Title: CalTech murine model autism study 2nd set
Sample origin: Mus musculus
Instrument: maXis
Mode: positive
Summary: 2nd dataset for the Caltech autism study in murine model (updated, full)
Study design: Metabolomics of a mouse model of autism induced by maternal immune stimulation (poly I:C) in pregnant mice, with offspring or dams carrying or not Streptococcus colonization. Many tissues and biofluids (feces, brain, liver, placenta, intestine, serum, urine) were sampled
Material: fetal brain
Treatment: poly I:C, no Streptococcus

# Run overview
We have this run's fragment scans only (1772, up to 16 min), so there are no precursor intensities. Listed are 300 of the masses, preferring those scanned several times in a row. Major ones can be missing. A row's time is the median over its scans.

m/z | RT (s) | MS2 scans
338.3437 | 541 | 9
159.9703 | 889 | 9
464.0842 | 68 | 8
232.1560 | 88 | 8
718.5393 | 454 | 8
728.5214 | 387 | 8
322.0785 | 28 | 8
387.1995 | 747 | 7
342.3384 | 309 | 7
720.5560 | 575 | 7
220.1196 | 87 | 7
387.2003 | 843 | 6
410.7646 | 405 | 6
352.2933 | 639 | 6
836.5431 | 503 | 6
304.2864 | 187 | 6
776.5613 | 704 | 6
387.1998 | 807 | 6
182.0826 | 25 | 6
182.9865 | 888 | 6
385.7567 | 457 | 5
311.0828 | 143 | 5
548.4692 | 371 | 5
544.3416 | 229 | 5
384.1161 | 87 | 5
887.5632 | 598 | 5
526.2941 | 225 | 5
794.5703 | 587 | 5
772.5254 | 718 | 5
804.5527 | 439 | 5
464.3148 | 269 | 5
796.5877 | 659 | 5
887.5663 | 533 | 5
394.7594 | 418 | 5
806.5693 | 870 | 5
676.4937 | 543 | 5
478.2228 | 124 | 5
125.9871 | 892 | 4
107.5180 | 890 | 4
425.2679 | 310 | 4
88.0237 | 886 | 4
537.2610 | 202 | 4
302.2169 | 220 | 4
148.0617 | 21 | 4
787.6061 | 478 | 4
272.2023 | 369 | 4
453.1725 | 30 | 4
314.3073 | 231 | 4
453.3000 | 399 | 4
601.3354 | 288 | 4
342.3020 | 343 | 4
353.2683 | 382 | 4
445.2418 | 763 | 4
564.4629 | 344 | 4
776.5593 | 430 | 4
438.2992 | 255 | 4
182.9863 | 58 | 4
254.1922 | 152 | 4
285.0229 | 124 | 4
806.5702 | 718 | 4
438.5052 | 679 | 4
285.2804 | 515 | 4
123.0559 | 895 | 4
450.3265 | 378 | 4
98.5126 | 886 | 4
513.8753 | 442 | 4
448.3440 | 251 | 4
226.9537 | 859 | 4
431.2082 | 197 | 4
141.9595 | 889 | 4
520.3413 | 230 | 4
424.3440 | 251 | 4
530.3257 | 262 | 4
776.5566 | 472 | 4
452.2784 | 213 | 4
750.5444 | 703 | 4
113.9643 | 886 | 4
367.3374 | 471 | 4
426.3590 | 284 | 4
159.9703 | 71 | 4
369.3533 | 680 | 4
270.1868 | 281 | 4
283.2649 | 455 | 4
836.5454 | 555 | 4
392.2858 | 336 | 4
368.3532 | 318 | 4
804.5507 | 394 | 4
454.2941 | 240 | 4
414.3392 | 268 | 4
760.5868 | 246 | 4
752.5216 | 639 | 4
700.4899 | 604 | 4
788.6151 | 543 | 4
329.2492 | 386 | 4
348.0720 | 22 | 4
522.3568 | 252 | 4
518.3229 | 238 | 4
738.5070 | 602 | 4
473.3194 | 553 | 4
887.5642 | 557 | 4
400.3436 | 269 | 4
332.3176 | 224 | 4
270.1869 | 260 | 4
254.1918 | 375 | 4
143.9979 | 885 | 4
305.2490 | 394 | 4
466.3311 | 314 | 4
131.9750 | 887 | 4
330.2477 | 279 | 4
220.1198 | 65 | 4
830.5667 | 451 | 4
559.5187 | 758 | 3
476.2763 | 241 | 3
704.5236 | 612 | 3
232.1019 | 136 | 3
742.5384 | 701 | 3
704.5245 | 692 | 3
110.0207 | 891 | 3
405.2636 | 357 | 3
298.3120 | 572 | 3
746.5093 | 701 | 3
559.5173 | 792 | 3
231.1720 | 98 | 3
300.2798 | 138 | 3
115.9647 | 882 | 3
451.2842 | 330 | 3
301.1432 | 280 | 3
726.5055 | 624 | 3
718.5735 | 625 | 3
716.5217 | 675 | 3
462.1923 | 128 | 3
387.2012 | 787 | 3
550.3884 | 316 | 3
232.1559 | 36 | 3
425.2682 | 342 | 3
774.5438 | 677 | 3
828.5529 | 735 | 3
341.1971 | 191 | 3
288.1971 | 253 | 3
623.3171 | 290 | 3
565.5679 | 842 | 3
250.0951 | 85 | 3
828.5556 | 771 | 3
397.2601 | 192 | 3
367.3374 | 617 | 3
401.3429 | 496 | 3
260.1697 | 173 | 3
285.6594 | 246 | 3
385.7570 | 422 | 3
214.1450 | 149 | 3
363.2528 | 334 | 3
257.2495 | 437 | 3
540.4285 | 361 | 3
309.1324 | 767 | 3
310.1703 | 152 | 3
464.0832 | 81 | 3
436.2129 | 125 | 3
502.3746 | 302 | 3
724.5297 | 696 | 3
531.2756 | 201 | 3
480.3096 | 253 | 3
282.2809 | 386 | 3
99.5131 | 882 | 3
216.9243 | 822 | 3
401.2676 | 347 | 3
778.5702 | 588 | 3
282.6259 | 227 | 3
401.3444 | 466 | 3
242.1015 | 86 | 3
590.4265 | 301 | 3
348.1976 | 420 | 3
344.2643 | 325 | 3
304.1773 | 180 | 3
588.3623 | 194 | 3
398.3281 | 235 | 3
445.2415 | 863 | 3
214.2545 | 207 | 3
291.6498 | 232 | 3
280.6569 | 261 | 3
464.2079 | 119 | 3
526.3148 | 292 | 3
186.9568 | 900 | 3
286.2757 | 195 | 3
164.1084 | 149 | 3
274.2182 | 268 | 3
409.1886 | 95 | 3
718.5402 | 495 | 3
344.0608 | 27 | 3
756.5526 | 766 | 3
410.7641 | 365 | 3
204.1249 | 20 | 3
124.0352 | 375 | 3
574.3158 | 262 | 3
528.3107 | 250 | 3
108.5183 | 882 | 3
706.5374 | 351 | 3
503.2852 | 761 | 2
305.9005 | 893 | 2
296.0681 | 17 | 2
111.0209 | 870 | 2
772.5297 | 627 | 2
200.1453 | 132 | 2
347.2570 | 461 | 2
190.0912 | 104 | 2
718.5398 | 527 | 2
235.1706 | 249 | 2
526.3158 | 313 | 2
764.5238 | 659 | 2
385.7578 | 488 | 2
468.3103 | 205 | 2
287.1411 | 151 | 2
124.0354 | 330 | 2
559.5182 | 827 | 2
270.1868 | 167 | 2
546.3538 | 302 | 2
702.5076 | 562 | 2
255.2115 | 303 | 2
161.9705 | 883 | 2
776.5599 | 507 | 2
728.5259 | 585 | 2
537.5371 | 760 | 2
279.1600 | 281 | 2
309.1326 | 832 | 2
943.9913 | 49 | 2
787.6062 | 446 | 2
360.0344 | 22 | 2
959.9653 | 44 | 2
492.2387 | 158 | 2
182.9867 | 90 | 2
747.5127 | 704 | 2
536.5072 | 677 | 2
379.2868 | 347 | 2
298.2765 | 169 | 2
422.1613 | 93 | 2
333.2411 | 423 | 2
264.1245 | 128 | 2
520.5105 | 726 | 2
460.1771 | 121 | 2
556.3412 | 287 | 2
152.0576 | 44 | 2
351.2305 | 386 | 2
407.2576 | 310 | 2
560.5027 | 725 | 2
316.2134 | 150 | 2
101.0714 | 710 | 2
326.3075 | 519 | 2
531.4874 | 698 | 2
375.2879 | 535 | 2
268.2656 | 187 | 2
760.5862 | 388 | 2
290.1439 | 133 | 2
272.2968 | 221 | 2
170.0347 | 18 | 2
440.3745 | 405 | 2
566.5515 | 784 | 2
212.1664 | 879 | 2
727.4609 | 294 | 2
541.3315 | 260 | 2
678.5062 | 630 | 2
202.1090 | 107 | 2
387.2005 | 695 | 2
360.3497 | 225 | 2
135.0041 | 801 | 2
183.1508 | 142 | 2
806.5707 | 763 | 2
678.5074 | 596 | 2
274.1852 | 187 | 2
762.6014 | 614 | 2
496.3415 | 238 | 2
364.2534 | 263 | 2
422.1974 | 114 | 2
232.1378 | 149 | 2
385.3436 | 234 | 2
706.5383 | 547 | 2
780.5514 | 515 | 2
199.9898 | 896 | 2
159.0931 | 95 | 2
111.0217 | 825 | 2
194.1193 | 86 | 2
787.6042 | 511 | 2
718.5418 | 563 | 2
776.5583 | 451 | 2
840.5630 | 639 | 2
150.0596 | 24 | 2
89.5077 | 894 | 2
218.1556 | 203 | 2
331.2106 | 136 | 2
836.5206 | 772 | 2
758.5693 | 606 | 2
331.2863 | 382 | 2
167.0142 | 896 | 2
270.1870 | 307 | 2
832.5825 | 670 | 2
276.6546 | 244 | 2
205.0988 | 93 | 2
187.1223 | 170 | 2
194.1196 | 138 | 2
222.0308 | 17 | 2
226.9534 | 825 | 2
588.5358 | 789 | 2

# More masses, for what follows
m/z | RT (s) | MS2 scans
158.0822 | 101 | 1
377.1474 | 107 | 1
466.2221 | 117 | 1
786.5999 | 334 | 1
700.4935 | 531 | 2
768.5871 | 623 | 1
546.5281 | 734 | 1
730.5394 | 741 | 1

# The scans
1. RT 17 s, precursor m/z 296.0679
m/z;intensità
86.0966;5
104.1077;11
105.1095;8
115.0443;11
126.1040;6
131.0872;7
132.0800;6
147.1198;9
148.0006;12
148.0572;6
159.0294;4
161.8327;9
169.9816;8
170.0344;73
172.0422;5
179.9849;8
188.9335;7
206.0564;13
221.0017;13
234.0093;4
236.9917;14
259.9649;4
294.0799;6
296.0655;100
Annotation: Likely Glycero-3-phosphocholine, C[N+](C)(C)CCOP(=O)([O-])OCC(O)CO (C8H20NO6P, [M+K]+). Likely class: Glycerophospholipids. This scan alone may not settle the call.
Peak formulas, by exact mass: 86.0966 C5H12N+; 104.1077 C5H14NO+ choline; 179.9849 C2H8KNO4P+; 236.9917 C5H11KO6P+ (*CCOP(=O)([O-])OCC(O)CO); 296.0655 C8H20KNO6P+ precursor
Candidates for C8H20NO6P [M+K]+, with the chance of each: Glycero-3-phosphocholine, C[N+](C)(C)CCOP(=O)([O-])OCC(O)CO, p=0.78; none of these, p=0.22

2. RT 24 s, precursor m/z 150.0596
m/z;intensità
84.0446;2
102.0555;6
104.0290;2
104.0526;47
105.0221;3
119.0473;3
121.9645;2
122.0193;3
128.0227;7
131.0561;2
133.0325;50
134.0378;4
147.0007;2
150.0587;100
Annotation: Likely Methionine, CSCCC(N)C(=O)O (C5H11NO2S, [M+H]+). Likely class: Carboxylic acids and derivatives.
Peak formulas, by exact mass: 102.0555 C4H8NO2+ loss of CH4S; 104.0526 C4H10NS+ loss of CH2O2; 133.0325 C5H9O2S+ loss of NH3; 150.0587 C5H12NO2S+ precursor
Candidates for C5H11NO2S [M+H]+, with the chance of each: Methionine, CSCCC(N)C(=O)O, p=0.90; none of these, p=0.10

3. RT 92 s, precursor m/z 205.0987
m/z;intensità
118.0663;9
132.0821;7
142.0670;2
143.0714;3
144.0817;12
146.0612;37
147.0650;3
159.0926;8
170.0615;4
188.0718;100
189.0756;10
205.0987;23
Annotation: Neutral formula C11H12N2O2 ([M+H]+); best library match Tryptophan, SMILES NC(Cc1c[nH]c2ccccc12)C(=O)O. Alternative with the same formula: O=C(O)CNCc1c[nH]c2ccccc12. Compound class: Organoheterocyclic compounds > Indoles and derivatives.
Peak formulas, by exact mass: 118.0663 C8H8N+ loss of C3H5NO2; 132.0821 C9H10N+ loss of C2H3NO2; 142.0670 C10H8N+ loss of CH5NO2; 144.0817 C10H10N+ loss of CH3NO2; 146.0612 C9H8NO+ loss of C2H5NO; 159.0926 C10H11N2+ loss of CH2O2; 170.0615 C11H8NO+ loss of H2O + NH3; 188.0718 C11H10NO2+ loss of NH3; 205.0987 C11H13N2O2+ precursor

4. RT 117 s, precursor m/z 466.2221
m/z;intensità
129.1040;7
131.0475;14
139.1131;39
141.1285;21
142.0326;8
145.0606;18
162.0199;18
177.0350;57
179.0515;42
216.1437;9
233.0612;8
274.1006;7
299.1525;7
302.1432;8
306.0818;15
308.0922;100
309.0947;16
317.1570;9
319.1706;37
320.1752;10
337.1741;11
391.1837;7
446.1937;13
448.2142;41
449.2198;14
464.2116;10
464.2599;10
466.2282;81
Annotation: Tentatively CCCCCC(O)C(CCO)SCC(NC(=O)CCC(N)C(=O)O)C(=O)NCC(=O)O or a related isomer (C19H35N3O8S, [M+H]+). Likely class: Carboxylic acids and derivatives.
Peak formulas, by exact mass: 129.1040 C6H13N2O+; 131.0475 C4H7N2O3+; 139.1131 C9H15O+; 141.1285 C9H17O+; 142.0326 C6H8NOS+; 145.0606 C5H9N2O3+; 216.1437 C11H22NOS+; 308.0922 C10H18N3O6S+; 317.1570 C14H25N2O4S+; 391.1837 C18H31O7S+ loss of CH5N3O; 448.2142 C19H34N3O7S+ loss of H2O; 466.2282 C19H36N3O8S+ precursor
Candidates for C19H35N3O8S [M+H]+, with the chance of each: CCCCCC(O)C(CCO)SCC(NC(=O)CCC(N)C(=O)O)C(=O)NCC(=O)O, p=0.35; none of these, p=0.65

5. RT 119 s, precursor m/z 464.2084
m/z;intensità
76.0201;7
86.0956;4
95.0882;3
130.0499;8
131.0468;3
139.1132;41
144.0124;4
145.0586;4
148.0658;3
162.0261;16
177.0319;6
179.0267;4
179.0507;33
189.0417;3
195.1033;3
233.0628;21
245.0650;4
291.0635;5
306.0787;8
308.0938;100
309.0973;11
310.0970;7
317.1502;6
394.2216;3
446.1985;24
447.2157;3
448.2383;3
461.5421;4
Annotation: Likely 4-hydroxynonenal glutathione, CCCCCC(O)C(CC=O)SCC(NC(=O)CCC(N)C(=O)O)C(=O)NCC(=O)O or a close isomer (C19H33N3O8S, [M+H]+). Likely class: Carboxylic acids and derivatives.
Peak formulas, by exact mass: 86.0956 C5H12N+; 130.0499 C5H8NO3+; 139.1132 C9H15O+; 291.0635 C10H15N2O6S+; 306.0787 C10H16N3O6S+; 308.0938 C10H18N3O6S+; 317.1502 C17H21N2O4+; 446.1985 C19H32N3O7S+ loss of H2O

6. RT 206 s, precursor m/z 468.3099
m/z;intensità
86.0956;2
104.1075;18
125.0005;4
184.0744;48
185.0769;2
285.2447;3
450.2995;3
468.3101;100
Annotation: [M+H]+ of LPC 14:0, C22H46NO7P (rule-based lipid annotation).
Peak formulas, by exact mass: 86.0956 C5H12N+; 104.1075 C5H14NO+; 125.0005 C2H6O4P+; 184.0744 C5H15NO4P+; 285.2447 C17H33O3+; 450.2995 C22H45NO6P+ loss of H2O; 468.3101 C22H47NO7P+ precursor

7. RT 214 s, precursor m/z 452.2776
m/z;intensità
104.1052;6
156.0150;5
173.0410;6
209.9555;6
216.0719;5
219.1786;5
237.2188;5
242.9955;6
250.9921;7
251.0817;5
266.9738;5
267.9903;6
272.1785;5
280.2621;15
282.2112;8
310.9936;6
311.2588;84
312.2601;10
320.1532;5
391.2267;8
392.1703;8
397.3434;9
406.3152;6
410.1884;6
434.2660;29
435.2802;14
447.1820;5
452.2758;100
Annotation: lysophosphatidylethanolamine; LPE 16:1; C21H42NO7P; [M+H]+.
Peak formulas, by exact mass: 280.2621 C18H34NO+; 311.2588 C19H35O3+; 391.2267 C19H36O6P+ loss of C2H7NO; 434.2660 C21H41NO6P+ loss of H2O; 452.2758 C21H43NO7P+ precursor

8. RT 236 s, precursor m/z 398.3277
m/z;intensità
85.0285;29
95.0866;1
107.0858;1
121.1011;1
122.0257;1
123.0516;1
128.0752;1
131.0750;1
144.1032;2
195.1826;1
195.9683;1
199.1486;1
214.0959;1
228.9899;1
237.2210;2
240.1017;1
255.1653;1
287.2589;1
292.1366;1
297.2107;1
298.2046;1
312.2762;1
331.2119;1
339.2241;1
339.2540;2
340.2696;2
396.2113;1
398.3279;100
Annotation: [M+H]+ of CAR 16:1, C23H43NO4 (rule-based lipid annotation).
Peak formulas, by exact mass: 85.0285 C4H5O2+; 121.1011 C9H13+; 144.1032 C7H14NO2+; 237.2210 C16H29O+; 339.2540 C20H35O4+ loss of C3H9N; 398.3279 C23H44NO4+ precursor

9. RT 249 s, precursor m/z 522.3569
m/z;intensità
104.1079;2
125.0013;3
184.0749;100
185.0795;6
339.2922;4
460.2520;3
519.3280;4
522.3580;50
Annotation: LPC 18:1, C26H52NO7P, [M+H]+; lysophosphatidylcholine by its class-specific fragments.
Peak formulas, by exact mass: 339.2922 C21H39O3+; 522.3580 C26H53NO7P+ precursor

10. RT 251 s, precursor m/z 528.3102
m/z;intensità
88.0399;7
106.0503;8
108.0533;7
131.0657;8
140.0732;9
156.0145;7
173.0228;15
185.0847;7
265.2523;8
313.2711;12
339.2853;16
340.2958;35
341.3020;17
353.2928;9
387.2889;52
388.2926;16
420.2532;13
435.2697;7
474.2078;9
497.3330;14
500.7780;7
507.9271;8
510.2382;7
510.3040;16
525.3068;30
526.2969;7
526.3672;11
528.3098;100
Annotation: Level 3: LPE 22:5 | C27H46NO7P | [M+H]+.
Peak formulas, by exact mass: 88.0399 C3H6NO2+; 106.0503 C3H8NO3+; 140.0732 C7H10NO2+; 265.2523 C18H33O+; 387.2889 C25H39O3+; 435.2697 C25H40O4P+ loss of C2H7NO3; 510.3040 C27H45NO6P+ loss of H2O; 528.3098 C27H47NO7P+ precursor

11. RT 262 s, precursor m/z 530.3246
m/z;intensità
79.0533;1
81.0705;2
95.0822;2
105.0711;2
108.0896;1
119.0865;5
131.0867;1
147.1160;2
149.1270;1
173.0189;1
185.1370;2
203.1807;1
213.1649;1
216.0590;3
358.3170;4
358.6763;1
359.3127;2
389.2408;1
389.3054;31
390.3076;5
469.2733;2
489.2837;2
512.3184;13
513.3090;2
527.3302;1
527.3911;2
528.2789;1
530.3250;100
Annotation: Lipid: LPE 22:4 (C27H48NO7P, [M+H]+).
Peak formulas, by exact mass: 79.0533 C6H7+; 81.0705 C6H9+; 105.0711 C8H9+; 119.0865 C9H11+; 131.0867 C10H11+; 147.1160 C11H15+; 203.1807 C15H23+; 213.1649 C16H21+; 389.3054 C25H41O3+; 469.2733 C25H42O6P+ loss of C2H7NO; 512.3184 C27H47NO6P+ loss of H2O; 530.3250 C27H49NO7P+ precursor

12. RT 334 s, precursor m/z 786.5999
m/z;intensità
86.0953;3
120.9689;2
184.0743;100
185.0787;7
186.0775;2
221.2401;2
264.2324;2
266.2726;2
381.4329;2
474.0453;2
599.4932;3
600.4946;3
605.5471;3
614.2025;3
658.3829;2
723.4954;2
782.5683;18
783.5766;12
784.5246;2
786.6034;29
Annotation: PC 36:2, C44H84NO8P, [M+H]+; phosphatidylcholine by its class-specific fragments. Only the total of carbons and double bonds is known.
Peak formulas, by exact mass: 184.0743 C5H15NO4P+; 786.6034 C44H85NO8P+ precursor

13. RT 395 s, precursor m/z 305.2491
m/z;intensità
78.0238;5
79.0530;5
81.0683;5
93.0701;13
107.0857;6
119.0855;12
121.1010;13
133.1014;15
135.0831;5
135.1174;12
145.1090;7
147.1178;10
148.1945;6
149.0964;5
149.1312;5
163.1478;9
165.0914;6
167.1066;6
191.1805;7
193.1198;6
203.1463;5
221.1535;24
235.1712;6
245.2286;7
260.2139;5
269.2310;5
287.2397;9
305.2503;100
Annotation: [M+H]+ of C20H32O2. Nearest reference: FA 20:4; the fit is partial.
Peak formulas, by exact mass: 79.0530 C6H7+; 93.0701 C7H9+; 107.0857 C8H11+; 119.0855 C9H11+; 121.1010 C9H13+; 133.1014 C10H13+; 135.0831 C9H11O+; 135.1174 C10H15+; 147.1178 C11H15+; 149.0964 C10H13O+; 163.1478 C12H19+; 167.1066 C10H15O2+; 191.1805 C14H23+; 203.1463 C14H19O+; 221.1535 C14H21O2+ loss of C6H12; 235.1712 C15H23O2+ loss of C5H10; 245.2286 C18H29+ loss of C2H4O2; 269.2310 C20H29+ loss of 2 H2O; 287.2397 C20H31O+ loss of H2O; 305.2503 C20H33O2+ precursor

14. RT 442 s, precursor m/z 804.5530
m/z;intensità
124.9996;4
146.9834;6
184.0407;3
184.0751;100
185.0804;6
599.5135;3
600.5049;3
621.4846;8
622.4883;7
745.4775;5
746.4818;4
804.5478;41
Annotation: [M+H]+ of PC 38:7, C46H78NO8P.
Peak formulas, by exact mass: 124.9996 C2H6O4P+; 146.9834 C4H4O4P+; 745.4775 C43H70O8P+ loss of C3H9N

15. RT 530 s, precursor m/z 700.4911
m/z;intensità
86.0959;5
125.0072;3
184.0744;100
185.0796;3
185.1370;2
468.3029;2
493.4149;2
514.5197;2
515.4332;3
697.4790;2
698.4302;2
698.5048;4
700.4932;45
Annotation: [M+H]+ of PC 30:3, C38H70NO8P (rule-based lipid annotation).
Peak formulas, by exact mass: 86.0959 C5H12N+; 184.0744 C5H15NO4P+; 700.4932 C38H71NO8P+ precursor

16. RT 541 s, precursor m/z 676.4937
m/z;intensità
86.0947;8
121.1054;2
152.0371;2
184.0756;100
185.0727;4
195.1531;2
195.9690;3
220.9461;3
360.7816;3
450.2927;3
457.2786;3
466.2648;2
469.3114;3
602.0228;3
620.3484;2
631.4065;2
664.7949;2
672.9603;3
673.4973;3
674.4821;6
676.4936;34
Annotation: Level 3: PC 28:1 | C36H70NO8P | [M+H]+. Sum composition; the individual chains are not resolved.

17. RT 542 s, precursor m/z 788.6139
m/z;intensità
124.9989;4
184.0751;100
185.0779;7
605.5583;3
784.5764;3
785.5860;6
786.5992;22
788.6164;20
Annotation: PC 36:1, C44H86NO8P, [M+H]+; phosphatidylcholine by its class-specific fragments.

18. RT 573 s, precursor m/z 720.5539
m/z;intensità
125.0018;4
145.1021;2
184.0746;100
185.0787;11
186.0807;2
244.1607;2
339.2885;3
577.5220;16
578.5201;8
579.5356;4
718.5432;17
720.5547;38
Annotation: Level 3: PC 31:0 | C39H78NO8P | [M+H]+.
Peak formulas, by exact mass: 577.5220 C37H69O4+; 578.5201 C36H68NO4+; 579.5356 C37H71O4+; 720.5547 C39H79NO8P+ precursor

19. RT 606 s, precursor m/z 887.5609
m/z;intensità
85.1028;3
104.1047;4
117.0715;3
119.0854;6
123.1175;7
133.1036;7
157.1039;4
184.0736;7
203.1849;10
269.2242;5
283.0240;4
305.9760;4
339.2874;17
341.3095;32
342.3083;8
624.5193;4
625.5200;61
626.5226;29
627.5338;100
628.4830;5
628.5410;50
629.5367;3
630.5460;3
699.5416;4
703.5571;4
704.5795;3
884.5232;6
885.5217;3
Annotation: A weak lead: PI 38:4, C47H83O13P, [M+H]+.
Peak formulas, by exact mass: 119.0854 C9H11+; 123.1175 C9H15+; 133.1036 C10H13+; 339.2874 C21H39O3+; 341.3095 C21H41O3+; 703.5571 C43H75O7+

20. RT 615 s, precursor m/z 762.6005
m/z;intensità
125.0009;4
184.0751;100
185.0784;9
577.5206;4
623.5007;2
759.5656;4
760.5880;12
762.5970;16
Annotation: Level 3: PC 34:0 | C42H84NO8P | [M+H]+.
Peak formulas, by exact mass: 577.5206 C37H69O4+; 762.5970 C42H85NO8P+ precursor

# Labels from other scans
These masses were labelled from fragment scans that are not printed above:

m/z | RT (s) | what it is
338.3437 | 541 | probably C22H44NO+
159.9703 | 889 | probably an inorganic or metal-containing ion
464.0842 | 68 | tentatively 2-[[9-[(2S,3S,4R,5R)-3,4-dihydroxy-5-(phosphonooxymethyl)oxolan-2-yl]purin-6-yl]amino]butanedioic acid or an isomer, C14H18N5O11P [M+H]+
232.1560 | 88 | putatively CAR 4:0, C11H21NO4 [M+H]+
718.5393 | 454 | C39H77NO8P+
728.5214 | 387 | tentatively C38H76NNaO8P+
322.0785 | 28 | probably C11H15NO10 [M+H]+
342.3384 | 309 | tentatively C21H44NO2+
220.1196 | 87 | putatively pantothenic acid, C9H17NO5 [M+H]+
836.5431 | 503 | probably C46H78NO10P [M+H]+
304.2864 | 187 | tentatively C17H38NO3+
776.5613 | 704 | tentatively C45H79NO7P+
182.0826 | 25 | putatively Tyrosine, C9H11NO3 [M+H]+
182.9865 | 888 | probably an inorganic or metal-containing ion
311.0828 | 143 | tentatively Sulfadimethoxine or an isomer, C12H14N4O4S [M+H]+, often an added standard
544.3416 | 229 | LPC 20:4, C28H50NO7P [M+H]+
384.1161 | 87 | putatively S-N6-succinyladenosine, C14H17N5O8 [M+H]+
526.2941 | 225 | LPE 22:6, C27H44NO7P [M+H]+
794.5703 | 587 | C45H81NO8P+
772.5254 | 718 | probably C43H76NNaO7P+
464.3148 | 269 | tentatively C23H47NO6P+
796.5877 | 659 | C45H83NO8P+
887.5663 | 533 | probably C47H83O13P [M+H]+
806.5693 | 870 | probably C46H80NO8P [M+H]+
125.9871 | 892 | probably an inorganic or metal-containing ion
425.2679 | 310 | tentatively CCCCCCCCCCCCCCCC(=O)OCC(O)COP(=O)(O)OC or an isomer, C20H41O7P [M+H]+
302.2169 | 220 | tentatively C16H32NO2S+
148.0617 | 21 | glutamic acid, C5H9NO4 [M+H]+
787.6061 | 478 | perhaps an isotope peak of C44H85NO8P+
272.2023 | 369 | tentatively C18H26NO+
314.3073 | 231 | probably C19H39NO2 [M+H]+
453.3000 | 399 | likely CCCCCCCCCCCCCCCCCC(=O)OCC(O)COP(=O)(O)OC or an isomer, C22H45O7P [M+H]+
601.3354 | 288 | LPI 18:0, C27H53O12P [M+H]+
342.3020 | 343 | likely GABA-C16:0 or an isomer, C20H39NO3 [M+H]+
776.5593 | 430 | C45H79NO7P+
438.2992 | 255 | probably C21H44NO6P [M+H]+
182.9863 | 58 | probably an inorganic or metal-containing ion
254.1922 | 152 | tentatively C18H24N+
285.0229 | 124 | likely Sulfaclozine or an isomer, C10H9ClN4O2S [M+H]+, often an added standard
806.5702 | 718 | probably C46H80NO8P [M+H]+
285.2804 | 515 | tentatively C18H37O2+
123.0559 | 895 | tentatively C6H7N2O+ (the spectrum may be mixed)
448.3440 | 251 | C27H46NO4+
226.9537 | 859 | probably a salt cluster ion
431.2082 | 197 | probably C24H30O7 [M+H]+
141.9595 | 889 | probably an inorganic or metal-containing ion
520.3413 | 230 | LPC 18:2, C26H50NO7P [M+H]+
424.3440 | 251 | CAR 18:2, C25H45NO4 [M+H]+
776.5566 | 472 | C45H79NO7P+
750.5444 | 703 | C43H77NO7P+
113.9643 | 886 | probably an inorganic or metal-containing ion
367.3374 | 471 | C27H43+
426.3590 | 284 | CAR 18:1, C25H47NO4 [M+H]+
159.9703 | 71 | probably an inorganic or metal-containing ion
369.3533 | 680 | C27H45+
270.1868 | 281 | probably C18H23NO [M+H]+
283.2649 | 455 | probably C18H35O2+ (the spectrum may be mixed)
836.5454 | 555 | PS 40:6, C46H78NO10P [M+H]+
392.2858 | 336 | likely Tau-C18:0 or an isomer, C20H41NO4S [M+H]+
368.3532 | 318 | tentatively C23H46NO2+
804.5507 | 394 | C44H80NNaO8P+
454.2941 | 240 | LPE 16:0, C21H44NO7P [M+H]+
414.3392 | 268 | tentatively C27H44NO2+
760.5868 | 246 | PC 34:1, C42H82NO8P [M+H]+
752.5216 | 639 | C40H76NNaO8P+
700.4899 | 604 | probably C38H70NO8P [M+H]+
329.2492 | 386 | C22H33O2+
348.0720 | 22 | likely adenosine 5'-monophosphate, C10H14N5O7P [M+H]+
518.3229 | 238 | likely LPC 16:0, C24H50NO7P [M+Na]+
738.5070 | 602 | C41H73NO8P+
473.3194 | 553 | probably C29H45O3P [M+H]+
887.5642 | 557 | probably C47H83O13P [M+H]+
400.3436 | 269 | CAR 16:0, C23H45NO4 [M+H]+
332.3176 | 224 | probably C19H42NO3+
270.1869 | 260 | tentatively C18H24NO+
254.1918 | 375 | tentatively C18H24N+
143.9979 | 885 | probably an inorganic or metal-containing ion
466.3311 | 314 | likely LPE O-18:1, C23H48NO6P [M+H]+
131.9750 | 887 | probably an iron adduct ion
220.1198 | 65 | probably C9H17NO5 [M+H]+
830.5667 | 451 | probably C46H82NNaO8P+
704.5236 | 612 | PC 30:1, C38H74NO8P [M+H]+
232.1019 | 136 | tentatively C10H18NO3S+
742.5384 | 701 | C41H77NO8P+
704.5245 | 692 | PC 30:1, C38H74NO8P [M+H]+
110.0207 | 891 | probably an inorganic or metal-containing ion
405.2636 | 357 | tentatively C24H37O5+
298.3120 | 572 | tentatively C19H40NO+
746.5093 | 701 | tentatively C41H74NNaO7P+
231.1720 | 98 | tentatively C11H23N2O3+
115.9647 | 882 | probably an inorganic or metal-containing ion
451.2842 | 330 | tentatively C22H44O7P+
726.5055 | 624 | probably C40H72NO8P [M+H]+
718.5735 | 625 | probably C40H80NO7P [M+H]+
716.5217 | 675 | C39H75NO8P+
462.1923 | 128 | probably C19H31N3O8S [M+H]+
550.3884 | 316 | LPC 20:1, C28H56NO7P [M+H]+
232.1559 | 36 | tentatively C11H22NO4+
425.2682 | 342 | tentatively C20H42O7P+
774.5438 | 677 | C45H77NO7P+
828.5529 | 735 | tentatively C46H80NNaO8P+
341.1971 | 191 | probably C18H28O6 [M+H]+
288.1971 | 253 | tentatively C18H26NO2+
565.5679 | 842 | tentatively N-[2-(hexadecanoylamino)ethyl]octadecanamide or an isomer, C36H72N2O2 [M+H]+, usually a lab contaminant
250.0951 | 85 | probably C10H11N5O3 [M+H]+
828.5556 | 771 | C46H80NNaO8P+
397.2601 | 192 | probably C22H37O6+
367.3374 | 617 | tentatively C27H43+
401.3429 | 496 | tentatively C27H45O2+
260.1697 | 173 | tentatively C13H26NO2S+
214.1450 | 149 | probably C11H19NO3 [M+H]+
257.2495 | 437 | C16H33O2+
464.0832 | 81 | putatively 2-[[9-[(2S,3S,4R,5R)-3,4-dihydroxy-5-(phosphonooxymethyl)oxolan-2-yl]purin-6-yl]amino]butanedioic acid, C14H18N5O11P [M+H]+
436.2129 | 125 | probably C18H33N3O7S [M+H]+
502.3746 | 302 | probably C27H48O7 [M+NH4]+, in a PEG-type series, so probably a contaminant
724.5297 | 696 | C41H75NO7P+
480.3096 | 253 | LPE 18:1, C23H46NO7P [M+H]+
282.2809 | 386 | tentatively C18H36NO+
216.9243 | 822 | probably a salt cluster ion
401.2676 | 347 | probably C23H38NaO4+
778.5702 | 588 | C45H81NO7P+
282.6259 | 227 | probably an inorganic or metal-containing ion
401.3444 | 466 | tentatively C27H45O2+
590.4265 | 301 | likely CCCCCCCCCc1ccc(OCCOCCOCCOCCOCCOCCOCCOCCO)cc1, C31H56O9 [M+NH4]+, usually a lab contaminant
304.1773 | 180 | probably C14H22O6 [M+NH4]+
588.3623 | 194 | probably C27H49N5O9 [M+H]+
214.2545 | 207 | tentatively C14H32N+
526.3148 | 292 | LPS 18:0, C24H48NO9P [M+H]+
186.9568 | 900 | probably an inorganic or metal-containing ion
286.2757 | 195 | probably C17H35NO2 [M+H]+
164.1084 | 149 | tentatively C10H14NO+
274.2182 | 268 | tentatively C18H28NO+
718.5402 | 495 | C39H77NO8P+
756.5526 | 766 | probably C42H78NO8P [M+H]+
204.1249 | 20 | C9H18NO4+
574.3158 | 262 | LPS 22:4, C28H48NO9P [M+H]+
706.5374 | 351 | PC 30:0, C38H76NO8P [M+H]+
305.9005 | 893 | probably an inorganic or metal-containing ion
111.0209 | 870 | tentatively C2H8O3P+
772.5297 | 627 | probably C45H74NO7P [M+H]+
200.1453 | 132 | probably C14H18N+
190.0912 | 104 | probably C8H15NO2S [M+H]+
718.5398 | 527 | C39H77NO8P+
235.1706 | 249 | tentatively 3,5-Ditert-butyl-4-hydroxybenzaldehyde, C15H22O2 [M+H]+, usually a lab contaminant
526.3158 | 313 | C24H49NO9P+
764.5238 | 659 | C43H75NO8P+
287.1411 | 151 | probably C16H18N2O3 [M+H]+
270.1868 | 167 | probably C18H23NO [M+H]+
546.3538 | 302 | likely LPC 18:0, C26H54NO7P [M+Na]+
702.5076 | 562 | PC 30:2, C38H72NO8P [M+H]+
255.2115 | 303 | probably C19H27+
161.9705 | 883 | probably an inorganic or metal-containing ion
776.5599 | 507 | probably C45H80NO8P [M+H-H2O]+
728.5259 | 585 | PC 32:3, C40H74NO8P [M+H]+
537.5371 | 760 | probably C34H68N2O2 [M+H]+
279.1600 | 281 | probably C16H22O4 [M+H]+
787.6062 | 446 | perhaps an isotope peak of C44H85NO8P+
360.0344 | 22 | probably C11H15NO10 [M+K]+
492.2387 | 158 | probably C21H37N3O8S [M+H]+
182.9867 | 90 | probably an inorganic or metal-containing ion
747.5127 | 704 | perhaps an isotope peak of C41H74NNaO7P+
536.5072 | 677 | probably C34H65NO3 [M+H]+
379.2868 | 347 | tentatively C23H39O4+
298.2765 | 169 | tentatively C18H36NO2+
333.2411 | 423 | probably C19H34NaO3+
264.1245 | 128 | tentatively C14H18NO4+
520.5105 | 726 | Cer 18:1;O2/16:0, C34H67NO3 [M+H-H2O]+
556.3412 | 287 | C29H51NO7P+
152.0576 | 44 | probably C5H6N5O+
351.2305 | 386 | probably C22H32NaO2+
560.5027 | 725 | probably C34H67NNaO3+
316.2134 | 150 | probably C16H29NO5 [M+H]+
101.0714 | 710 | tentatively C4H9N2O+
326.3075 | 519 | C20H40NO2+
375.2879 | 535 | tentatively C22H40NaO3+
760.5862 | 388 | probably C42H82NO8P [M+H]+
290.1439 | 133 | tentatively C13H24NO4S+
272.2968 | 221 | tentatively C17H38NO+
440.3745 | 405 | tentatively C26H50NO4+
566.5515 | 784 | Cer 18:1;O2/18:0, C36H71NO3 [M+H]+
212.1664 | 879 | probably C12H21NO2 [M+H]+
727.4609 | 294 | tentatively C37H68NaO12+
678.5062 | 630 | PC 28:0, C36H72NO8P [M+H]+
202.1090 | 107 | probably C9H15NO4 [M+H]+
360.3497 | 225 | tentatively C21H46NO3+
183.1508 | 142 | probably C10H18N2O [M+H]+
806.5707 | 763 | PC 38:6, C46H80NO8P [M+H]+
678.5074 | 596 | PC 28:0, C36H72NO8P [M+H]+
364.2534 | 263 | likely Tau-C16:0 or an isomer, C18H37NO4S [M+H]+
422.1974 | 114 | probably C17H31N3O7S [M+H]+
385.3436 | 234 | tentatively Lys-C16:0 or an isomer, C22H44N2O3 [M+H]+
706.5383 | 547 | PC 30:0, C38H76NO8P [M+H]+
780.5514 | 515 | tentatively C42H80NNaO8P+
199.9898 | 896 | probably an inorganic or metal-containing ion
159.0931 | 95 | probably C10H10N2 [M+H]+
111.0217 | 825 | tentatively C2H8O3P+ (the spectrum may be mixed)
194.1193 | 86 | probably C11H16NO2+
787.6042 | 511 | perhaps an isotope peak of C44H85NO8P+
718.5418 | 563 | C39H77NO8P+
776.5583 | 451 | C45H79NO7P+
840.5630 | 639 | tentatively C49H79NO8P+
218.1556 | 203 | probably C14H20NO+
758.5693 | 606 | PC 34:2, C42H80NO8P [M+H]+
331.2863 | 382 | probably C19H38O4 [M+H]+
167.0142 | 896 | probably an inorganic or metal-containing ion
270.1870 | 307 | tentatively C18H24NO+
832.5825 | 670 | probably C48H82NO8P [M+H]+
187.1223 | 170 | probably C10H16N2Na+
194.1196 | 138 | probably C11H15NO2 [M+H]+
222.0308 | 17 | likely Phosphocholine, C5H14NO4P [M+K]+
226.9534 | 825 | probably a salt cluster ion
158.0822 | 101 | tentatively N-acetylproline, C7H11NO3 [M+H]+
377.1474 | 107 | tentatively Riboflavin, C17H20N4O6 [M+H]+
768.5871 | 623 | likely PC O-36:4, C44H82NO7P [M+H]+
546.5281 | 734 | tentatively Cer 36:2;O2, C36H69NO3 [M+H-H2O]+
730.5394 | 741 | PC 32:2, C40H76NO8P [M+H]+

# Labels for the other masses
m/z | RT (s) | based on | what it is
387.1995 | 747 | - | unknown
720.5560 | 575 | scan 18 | PC 31:0, C39H78NO8P [M+H]+
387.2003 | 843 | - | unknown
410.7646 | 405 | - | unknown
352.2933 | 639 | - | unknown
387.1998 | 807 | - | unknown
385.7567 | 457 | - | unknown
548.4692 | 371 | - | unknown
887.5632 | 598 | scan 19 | tentatively PI 38:4, C47H83O13P [M+H]+
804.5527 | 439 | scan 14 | PC 38:7, C46H78NO8P [M+H]+
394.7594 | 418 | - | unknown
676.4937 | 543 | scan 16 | PC 28:1, C36H70NO8P [M+H]+
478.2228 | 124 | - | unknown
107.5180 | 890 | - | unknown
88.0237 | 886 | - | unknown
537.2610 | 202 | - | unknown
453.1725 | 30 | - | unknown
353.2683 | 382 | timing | probably [M+Na]+ of the molecule that gives 331.2863 (C19H38O4)
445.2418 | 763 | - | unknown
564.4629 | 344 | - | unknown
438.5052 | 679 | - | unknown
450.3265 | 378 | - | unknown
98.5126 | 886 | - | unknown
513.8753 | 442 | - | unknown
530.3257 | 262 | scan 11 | LPE 22:4, C27H48NO7P [M+H]+
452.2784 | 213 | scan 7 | LPE 16:1, C21H42NO7P [M+H]+
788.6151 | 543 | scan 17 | PC 36:1, C44H86NO8P [M+H]+
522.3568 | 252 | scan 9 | LPC 18:1, C26H52NO7P [M+H]+
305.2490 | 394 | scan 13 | tentatively FA 20:4 or an isomer, C20H32O2 [M+H]+
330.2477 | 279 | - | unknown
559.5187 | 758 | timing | probably [M+Na]+ of the molecule that gives 537.5371 (C34H68N2O2)
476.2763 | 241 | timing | probably [M+Na]+ of the molecule that gives 454.2941 (LPE 16:0)
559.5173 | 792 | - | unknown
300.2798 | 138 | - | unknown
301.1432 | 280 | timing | probably [M+Na]+ of the molecule that gives 279.1600 (C16H22O4)
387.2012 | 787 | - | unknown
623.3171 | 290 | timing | probably [M+Na]+ of the molecule that gives 601.3354 (LPI 18:0)
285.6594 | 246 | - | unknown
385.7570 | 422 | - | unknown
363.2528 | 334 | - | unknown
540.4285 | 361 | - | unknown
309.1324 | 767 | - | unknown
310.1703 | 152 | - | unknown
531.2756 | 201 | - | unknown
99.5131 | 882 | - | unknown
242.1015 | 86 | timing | probably [M+Na]+ of the molecule that gives 220.1196 (putatively pantothenic acid)
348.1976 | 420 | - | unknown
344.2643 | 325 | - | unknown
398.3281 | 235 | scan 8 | CAR 16:1, C23H43NO4 [M+H]+
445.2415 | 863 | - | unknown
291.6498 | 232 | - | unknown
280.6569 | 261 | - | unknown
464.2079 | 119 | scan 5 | likely 4-hydroxynonenal glutathione or an isomer, C19H33N3O8S [M+H]+
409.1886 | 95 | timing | probably [2M+H]+ of the molecule that gives 205.0988 (putatively Tryptophan or an isomer)
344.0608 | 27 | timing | probably [M+Na]+ of the molecule that gives 322.0785 (C11H15NO10)
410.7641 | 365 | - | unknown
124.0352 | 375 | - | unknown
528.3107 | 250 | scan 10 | LPE 22:5, C27H46NO7P [M+H]+
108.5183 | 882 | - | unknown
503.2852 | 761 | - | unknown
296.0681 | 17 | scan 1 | likely Glycero-3-phosphocholine, C8H20NO6P [M+K]+
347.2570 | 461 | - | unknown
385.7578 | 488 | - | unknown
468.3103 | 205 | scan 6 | LPC 14:0, C22H46NO7P [M+H]+
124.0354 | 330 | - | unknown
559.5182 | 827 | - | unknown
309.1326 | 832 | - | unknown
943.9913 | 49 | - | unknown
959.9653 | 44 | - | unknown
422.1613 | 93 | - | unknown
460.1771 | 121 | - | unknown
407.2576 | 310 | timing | probably [M+H-H2O]+ of the molecule that gives 425.2679 (tentatively CCCCCCCCCCCCCCCC(=O)OCC(O)COP(=O)(O)OC or an isomer)
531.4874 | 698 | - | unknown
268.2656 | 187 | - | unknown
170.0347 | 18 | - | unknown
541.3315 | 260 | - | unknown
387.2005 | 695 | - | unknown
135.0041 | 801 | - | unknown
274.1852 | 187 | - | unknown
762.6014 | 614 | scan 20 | PC 34:0, C42H84NO8P [M+H]+
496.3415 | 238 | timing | probably [M+H]+ of the molecule that gives 518.3229 (likely LPC 16:0)
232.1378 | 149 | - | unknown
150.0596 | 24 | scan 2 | likely Methionine, C5H11NO2S [M+H]+
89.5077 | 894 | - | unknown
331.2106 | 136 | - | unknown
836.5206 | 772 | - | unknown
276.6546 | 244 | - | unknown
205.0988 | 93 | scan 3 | putatively Tryptophan or an isomer, C11H12N2O2 [M+H]+
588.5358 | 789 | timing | probably [M+Na]+ of the molecule that gives 566.5515 (Cer 18:1;O2/18:0)
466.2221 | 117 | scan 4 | tentatively CCCCCC(O)C(CCO)SCC(NC(=O)CCC(N)C(=O)O)C(=O)NCC(=O)O or an isomer, C19H35N3O8S [M+H]+
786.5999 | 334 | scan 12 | PC 36:2, C44H84NO8P [M+H]+
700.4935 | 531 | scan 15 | PC 30:3, C38H70NO8P [M+H]+

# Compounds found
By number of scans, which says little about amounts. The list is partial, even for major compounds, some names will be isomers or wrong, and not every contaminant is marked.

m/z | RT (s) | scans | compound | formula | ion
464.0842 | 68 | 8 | tentatively 2-[[9-[(2S,3S,4R,5R)-3,4-dihydroxy-5-(phosphonooxymethyl)oxolan-2-yl]purin-6-yl]amino]butanedioic acid or an isomer | C14H18N5O11P | [M+H]+
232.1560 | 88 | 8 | putatively CAR 4:0 | C11H21NO4 | [M+H]+
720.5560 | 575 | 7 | PC 31:0 | C39H78NO8P | [M+H]+
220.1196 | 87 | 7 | putatively pantothenic acid | C9H17NO5 | [M+H]+
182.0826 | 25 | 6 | putatively Tyrosine | C9H11NO3 | [M+H]+
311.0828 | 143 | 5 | tentatively Sulfadimethoxine or an isomer, often an added standard | C12H14N4O4S | [M+H]+
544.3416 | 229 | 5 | LPC 20:4 | C28H50NO7P | [M+H]+
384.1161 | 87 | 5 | putatively S-N6-succinyladenosine | C14H17N5O8 | [M+H]+
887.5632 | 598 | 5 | tentatively PI 38:4 | C47H83O13P | [M+H]+
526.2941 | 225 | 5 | LPE 22:6 | C27H44NO7P | [M+H]+
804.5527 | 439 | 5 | PC 38:7 | C46H78NO8P | [M+H]+
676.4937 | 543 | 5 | PC 28:1 | C36H70NO8P | [M+H]+
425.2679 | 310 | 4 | tentatively CCCCCCCCCCCCCCCC(=O)OCC(O)COP(=O)(O)OC or an isomer | C20H41O7P | [M+H]+
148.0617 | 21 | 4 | glutamic acid | C5H9NO4 | [M+H]+
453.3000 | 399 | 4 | likely CCCCCCCCCCCCCCCCCC(=O)OCC(O)COP(=O)(O)OC or an isomer | C22H45O7P | [M+H]+
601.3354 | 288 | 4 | LPI 18:0 | C27H53O12P | [M+H]+
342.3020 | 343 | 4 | likely GABA-C16:0 or an isomer | C20H39NO3 | [M+H]+
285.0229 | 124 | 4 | likely Sulfaclozine or an isomer, often an added standard | C10H9ClN4O2S | [M+H]+
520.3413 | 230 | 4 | LPC 18:2 | C26H50NO7P | [M+H]+
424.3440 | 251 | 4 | CAR 18:2 | C25H45NO4 | [M+H]+
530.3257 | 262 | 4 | LPE 22:4 | C27H48NO7P | [M+H]+
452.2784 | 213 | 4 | LPE 16:1 | C21H42NO7P | [M+H]+
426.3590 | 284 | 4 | CAR 18:1 | C25H47NO4 | [M+H]+
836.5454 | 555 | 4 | PS 40:6 | C46H78NO10P | [M+H]+
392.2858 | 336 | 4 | likely Tau-C18:0 or an isomer | C20H41NO4S | [M+H]+
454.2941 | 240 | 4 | LPE 16:0 | C21H44NO7P | [M+H]+
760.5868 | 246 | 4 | PC 34:1 | C42H82NO8P | [M+H]+
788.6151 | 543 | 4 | PC 36:1 | C44H86NO8P | [M+H]+
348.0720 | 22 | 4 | likely adenosine 5'-monophosphate | C10H14N5O7P | [M+H]+
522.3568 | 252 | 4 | LPC 18:1 | C26H52NO7P | [M+H]+
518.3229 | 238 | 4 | likely LPC 16:0 | C24H50NO7P | [M+Na]+
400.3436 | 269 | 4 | CAR 16:0 | C23H45NO4 | [M+H]+
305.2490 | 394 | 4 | tentatively FA 20:4 or an isomer | C20H32O2 | [M+H]+
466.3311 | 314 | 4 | likely LPE O-18:1 | C23H48NO6P | [M+H]+
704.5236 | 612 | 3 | PC 30:1 | C38H74NO8P | [M+H]+
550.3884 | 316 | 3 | LPC 20:1 | C28H56NO7P | [M+H]+
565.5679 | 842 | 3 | tentatively N-[2-(hexadecanoylamino)ethyl]octadecanamide or an isomer, usually a lab contaminant | C36H72N2O2 | [M+H]+
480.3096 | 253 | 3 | LPE 18:1 | C23H46NO7P | [M+H]+
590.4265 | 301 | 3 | likely CCCCCCCCCc1ccc(OCCOCCOCCOCCOCCOCCOCCOCCO)cc1, usually a lab contaminant | C31H56O9 | [M+NH4]+
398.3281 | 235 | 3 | CAR 16:1 | C23H43NO4 | [M+H]+
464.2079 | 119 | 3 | likely 4-hydroxynonenal glutathione or an isomer | C19H33N3O8S | [M+H]+
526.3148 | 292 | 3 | LPS 18:0 | C24H48NO9P | [M+H]+
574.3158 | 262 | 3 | LPS 22:4 | C28H48NO9P | [M+H]+
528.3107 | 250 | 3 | LPE 22:5 | C27H46NO7P | [M+H]+
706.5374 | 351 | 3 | PC 30:0 | C38H76NO8P | [M+H]+
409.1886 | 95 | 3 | putatively Tryptophan or an isomer | C11H12N2O2 | probably [2M+H]+
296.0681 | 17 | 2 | likely Glycero-3-phosphocholine | C8H20NO6P | [M+K]+
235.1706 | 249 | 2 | tentatively 3,5-Ditert-butyl-4-hydroxybenzaldehyde, usually a lab contaminant | C15H22O2 | [M+H]+
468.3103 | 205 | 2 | LPC 14:0 | C22H46NO7P | [M+H]+
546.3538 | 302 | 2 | likely LPC 18:0 | C26H54NO7P | [M+Na]+
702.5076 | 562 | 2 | PC 30:2 | C38H72NO8P | [M+H]+
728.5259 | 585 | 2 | PC 32:3 | C40H74NO8P | [M+H]+
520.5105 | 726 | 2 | Cer 18:1;O2/16:0 | C34H67NO3 | [M+H-H2O]+
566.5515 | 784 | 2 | Cer 18:1;O2/18:0 | C36H71NO3 | [M+H]+
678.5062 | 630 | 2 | PC 28:0 | C36H72NO8P | [M+H]+
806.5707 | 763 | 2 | PC 38:6 | C46H80NO8P | [M+H]+
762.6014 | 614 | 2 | PC 34:0 | C42H84NO8P | [M+H]+
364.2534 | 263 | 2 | likely Tau-C16:0 or an isomer | C18H37NO4S | [M+H]+
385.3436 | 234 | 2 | tentatively Lys-C16:0 or an isomer | C22H44N2O3 | [M+H]+
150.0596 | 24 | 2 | likely Methionine | C5H11NO2S | [M+H]+
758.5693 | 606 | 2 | PC 34:2 | C42H80NO8P | [M+H]+
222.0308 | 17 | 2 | likely Phosphocholine | C5H14NO4P | [M+K]+
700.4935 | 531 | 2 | PC 30:3 | C38H70NO8P | [M+H]+
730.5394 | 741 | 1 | PC 32:2 | C40H76NO8P | [M+H]+
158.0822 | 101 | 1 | tentatively N-acetylproline | C7H11NO3 | [M+H]+
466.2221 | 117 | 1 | tentatively CCCCCC(O)C(CCO)SCC(NC(=O)CCC(N)C(=O)O)C(=O)NCC(=O)O or an isomer | C19H35N3O8S | [M+H]+
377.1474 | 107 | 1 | tentatively Riboflavin | C17H20N4O6 | [M+H]+
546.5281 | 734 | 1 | tentatively Cer 36:2;O2 | C36H69NO3 | [M+H-H2O]+
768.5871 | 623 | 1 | likely PC O-36:4 | C44H82NO7P | [M+H]+
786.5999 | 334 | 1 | PC 36:2 | C44H84NO8P | [M+H]+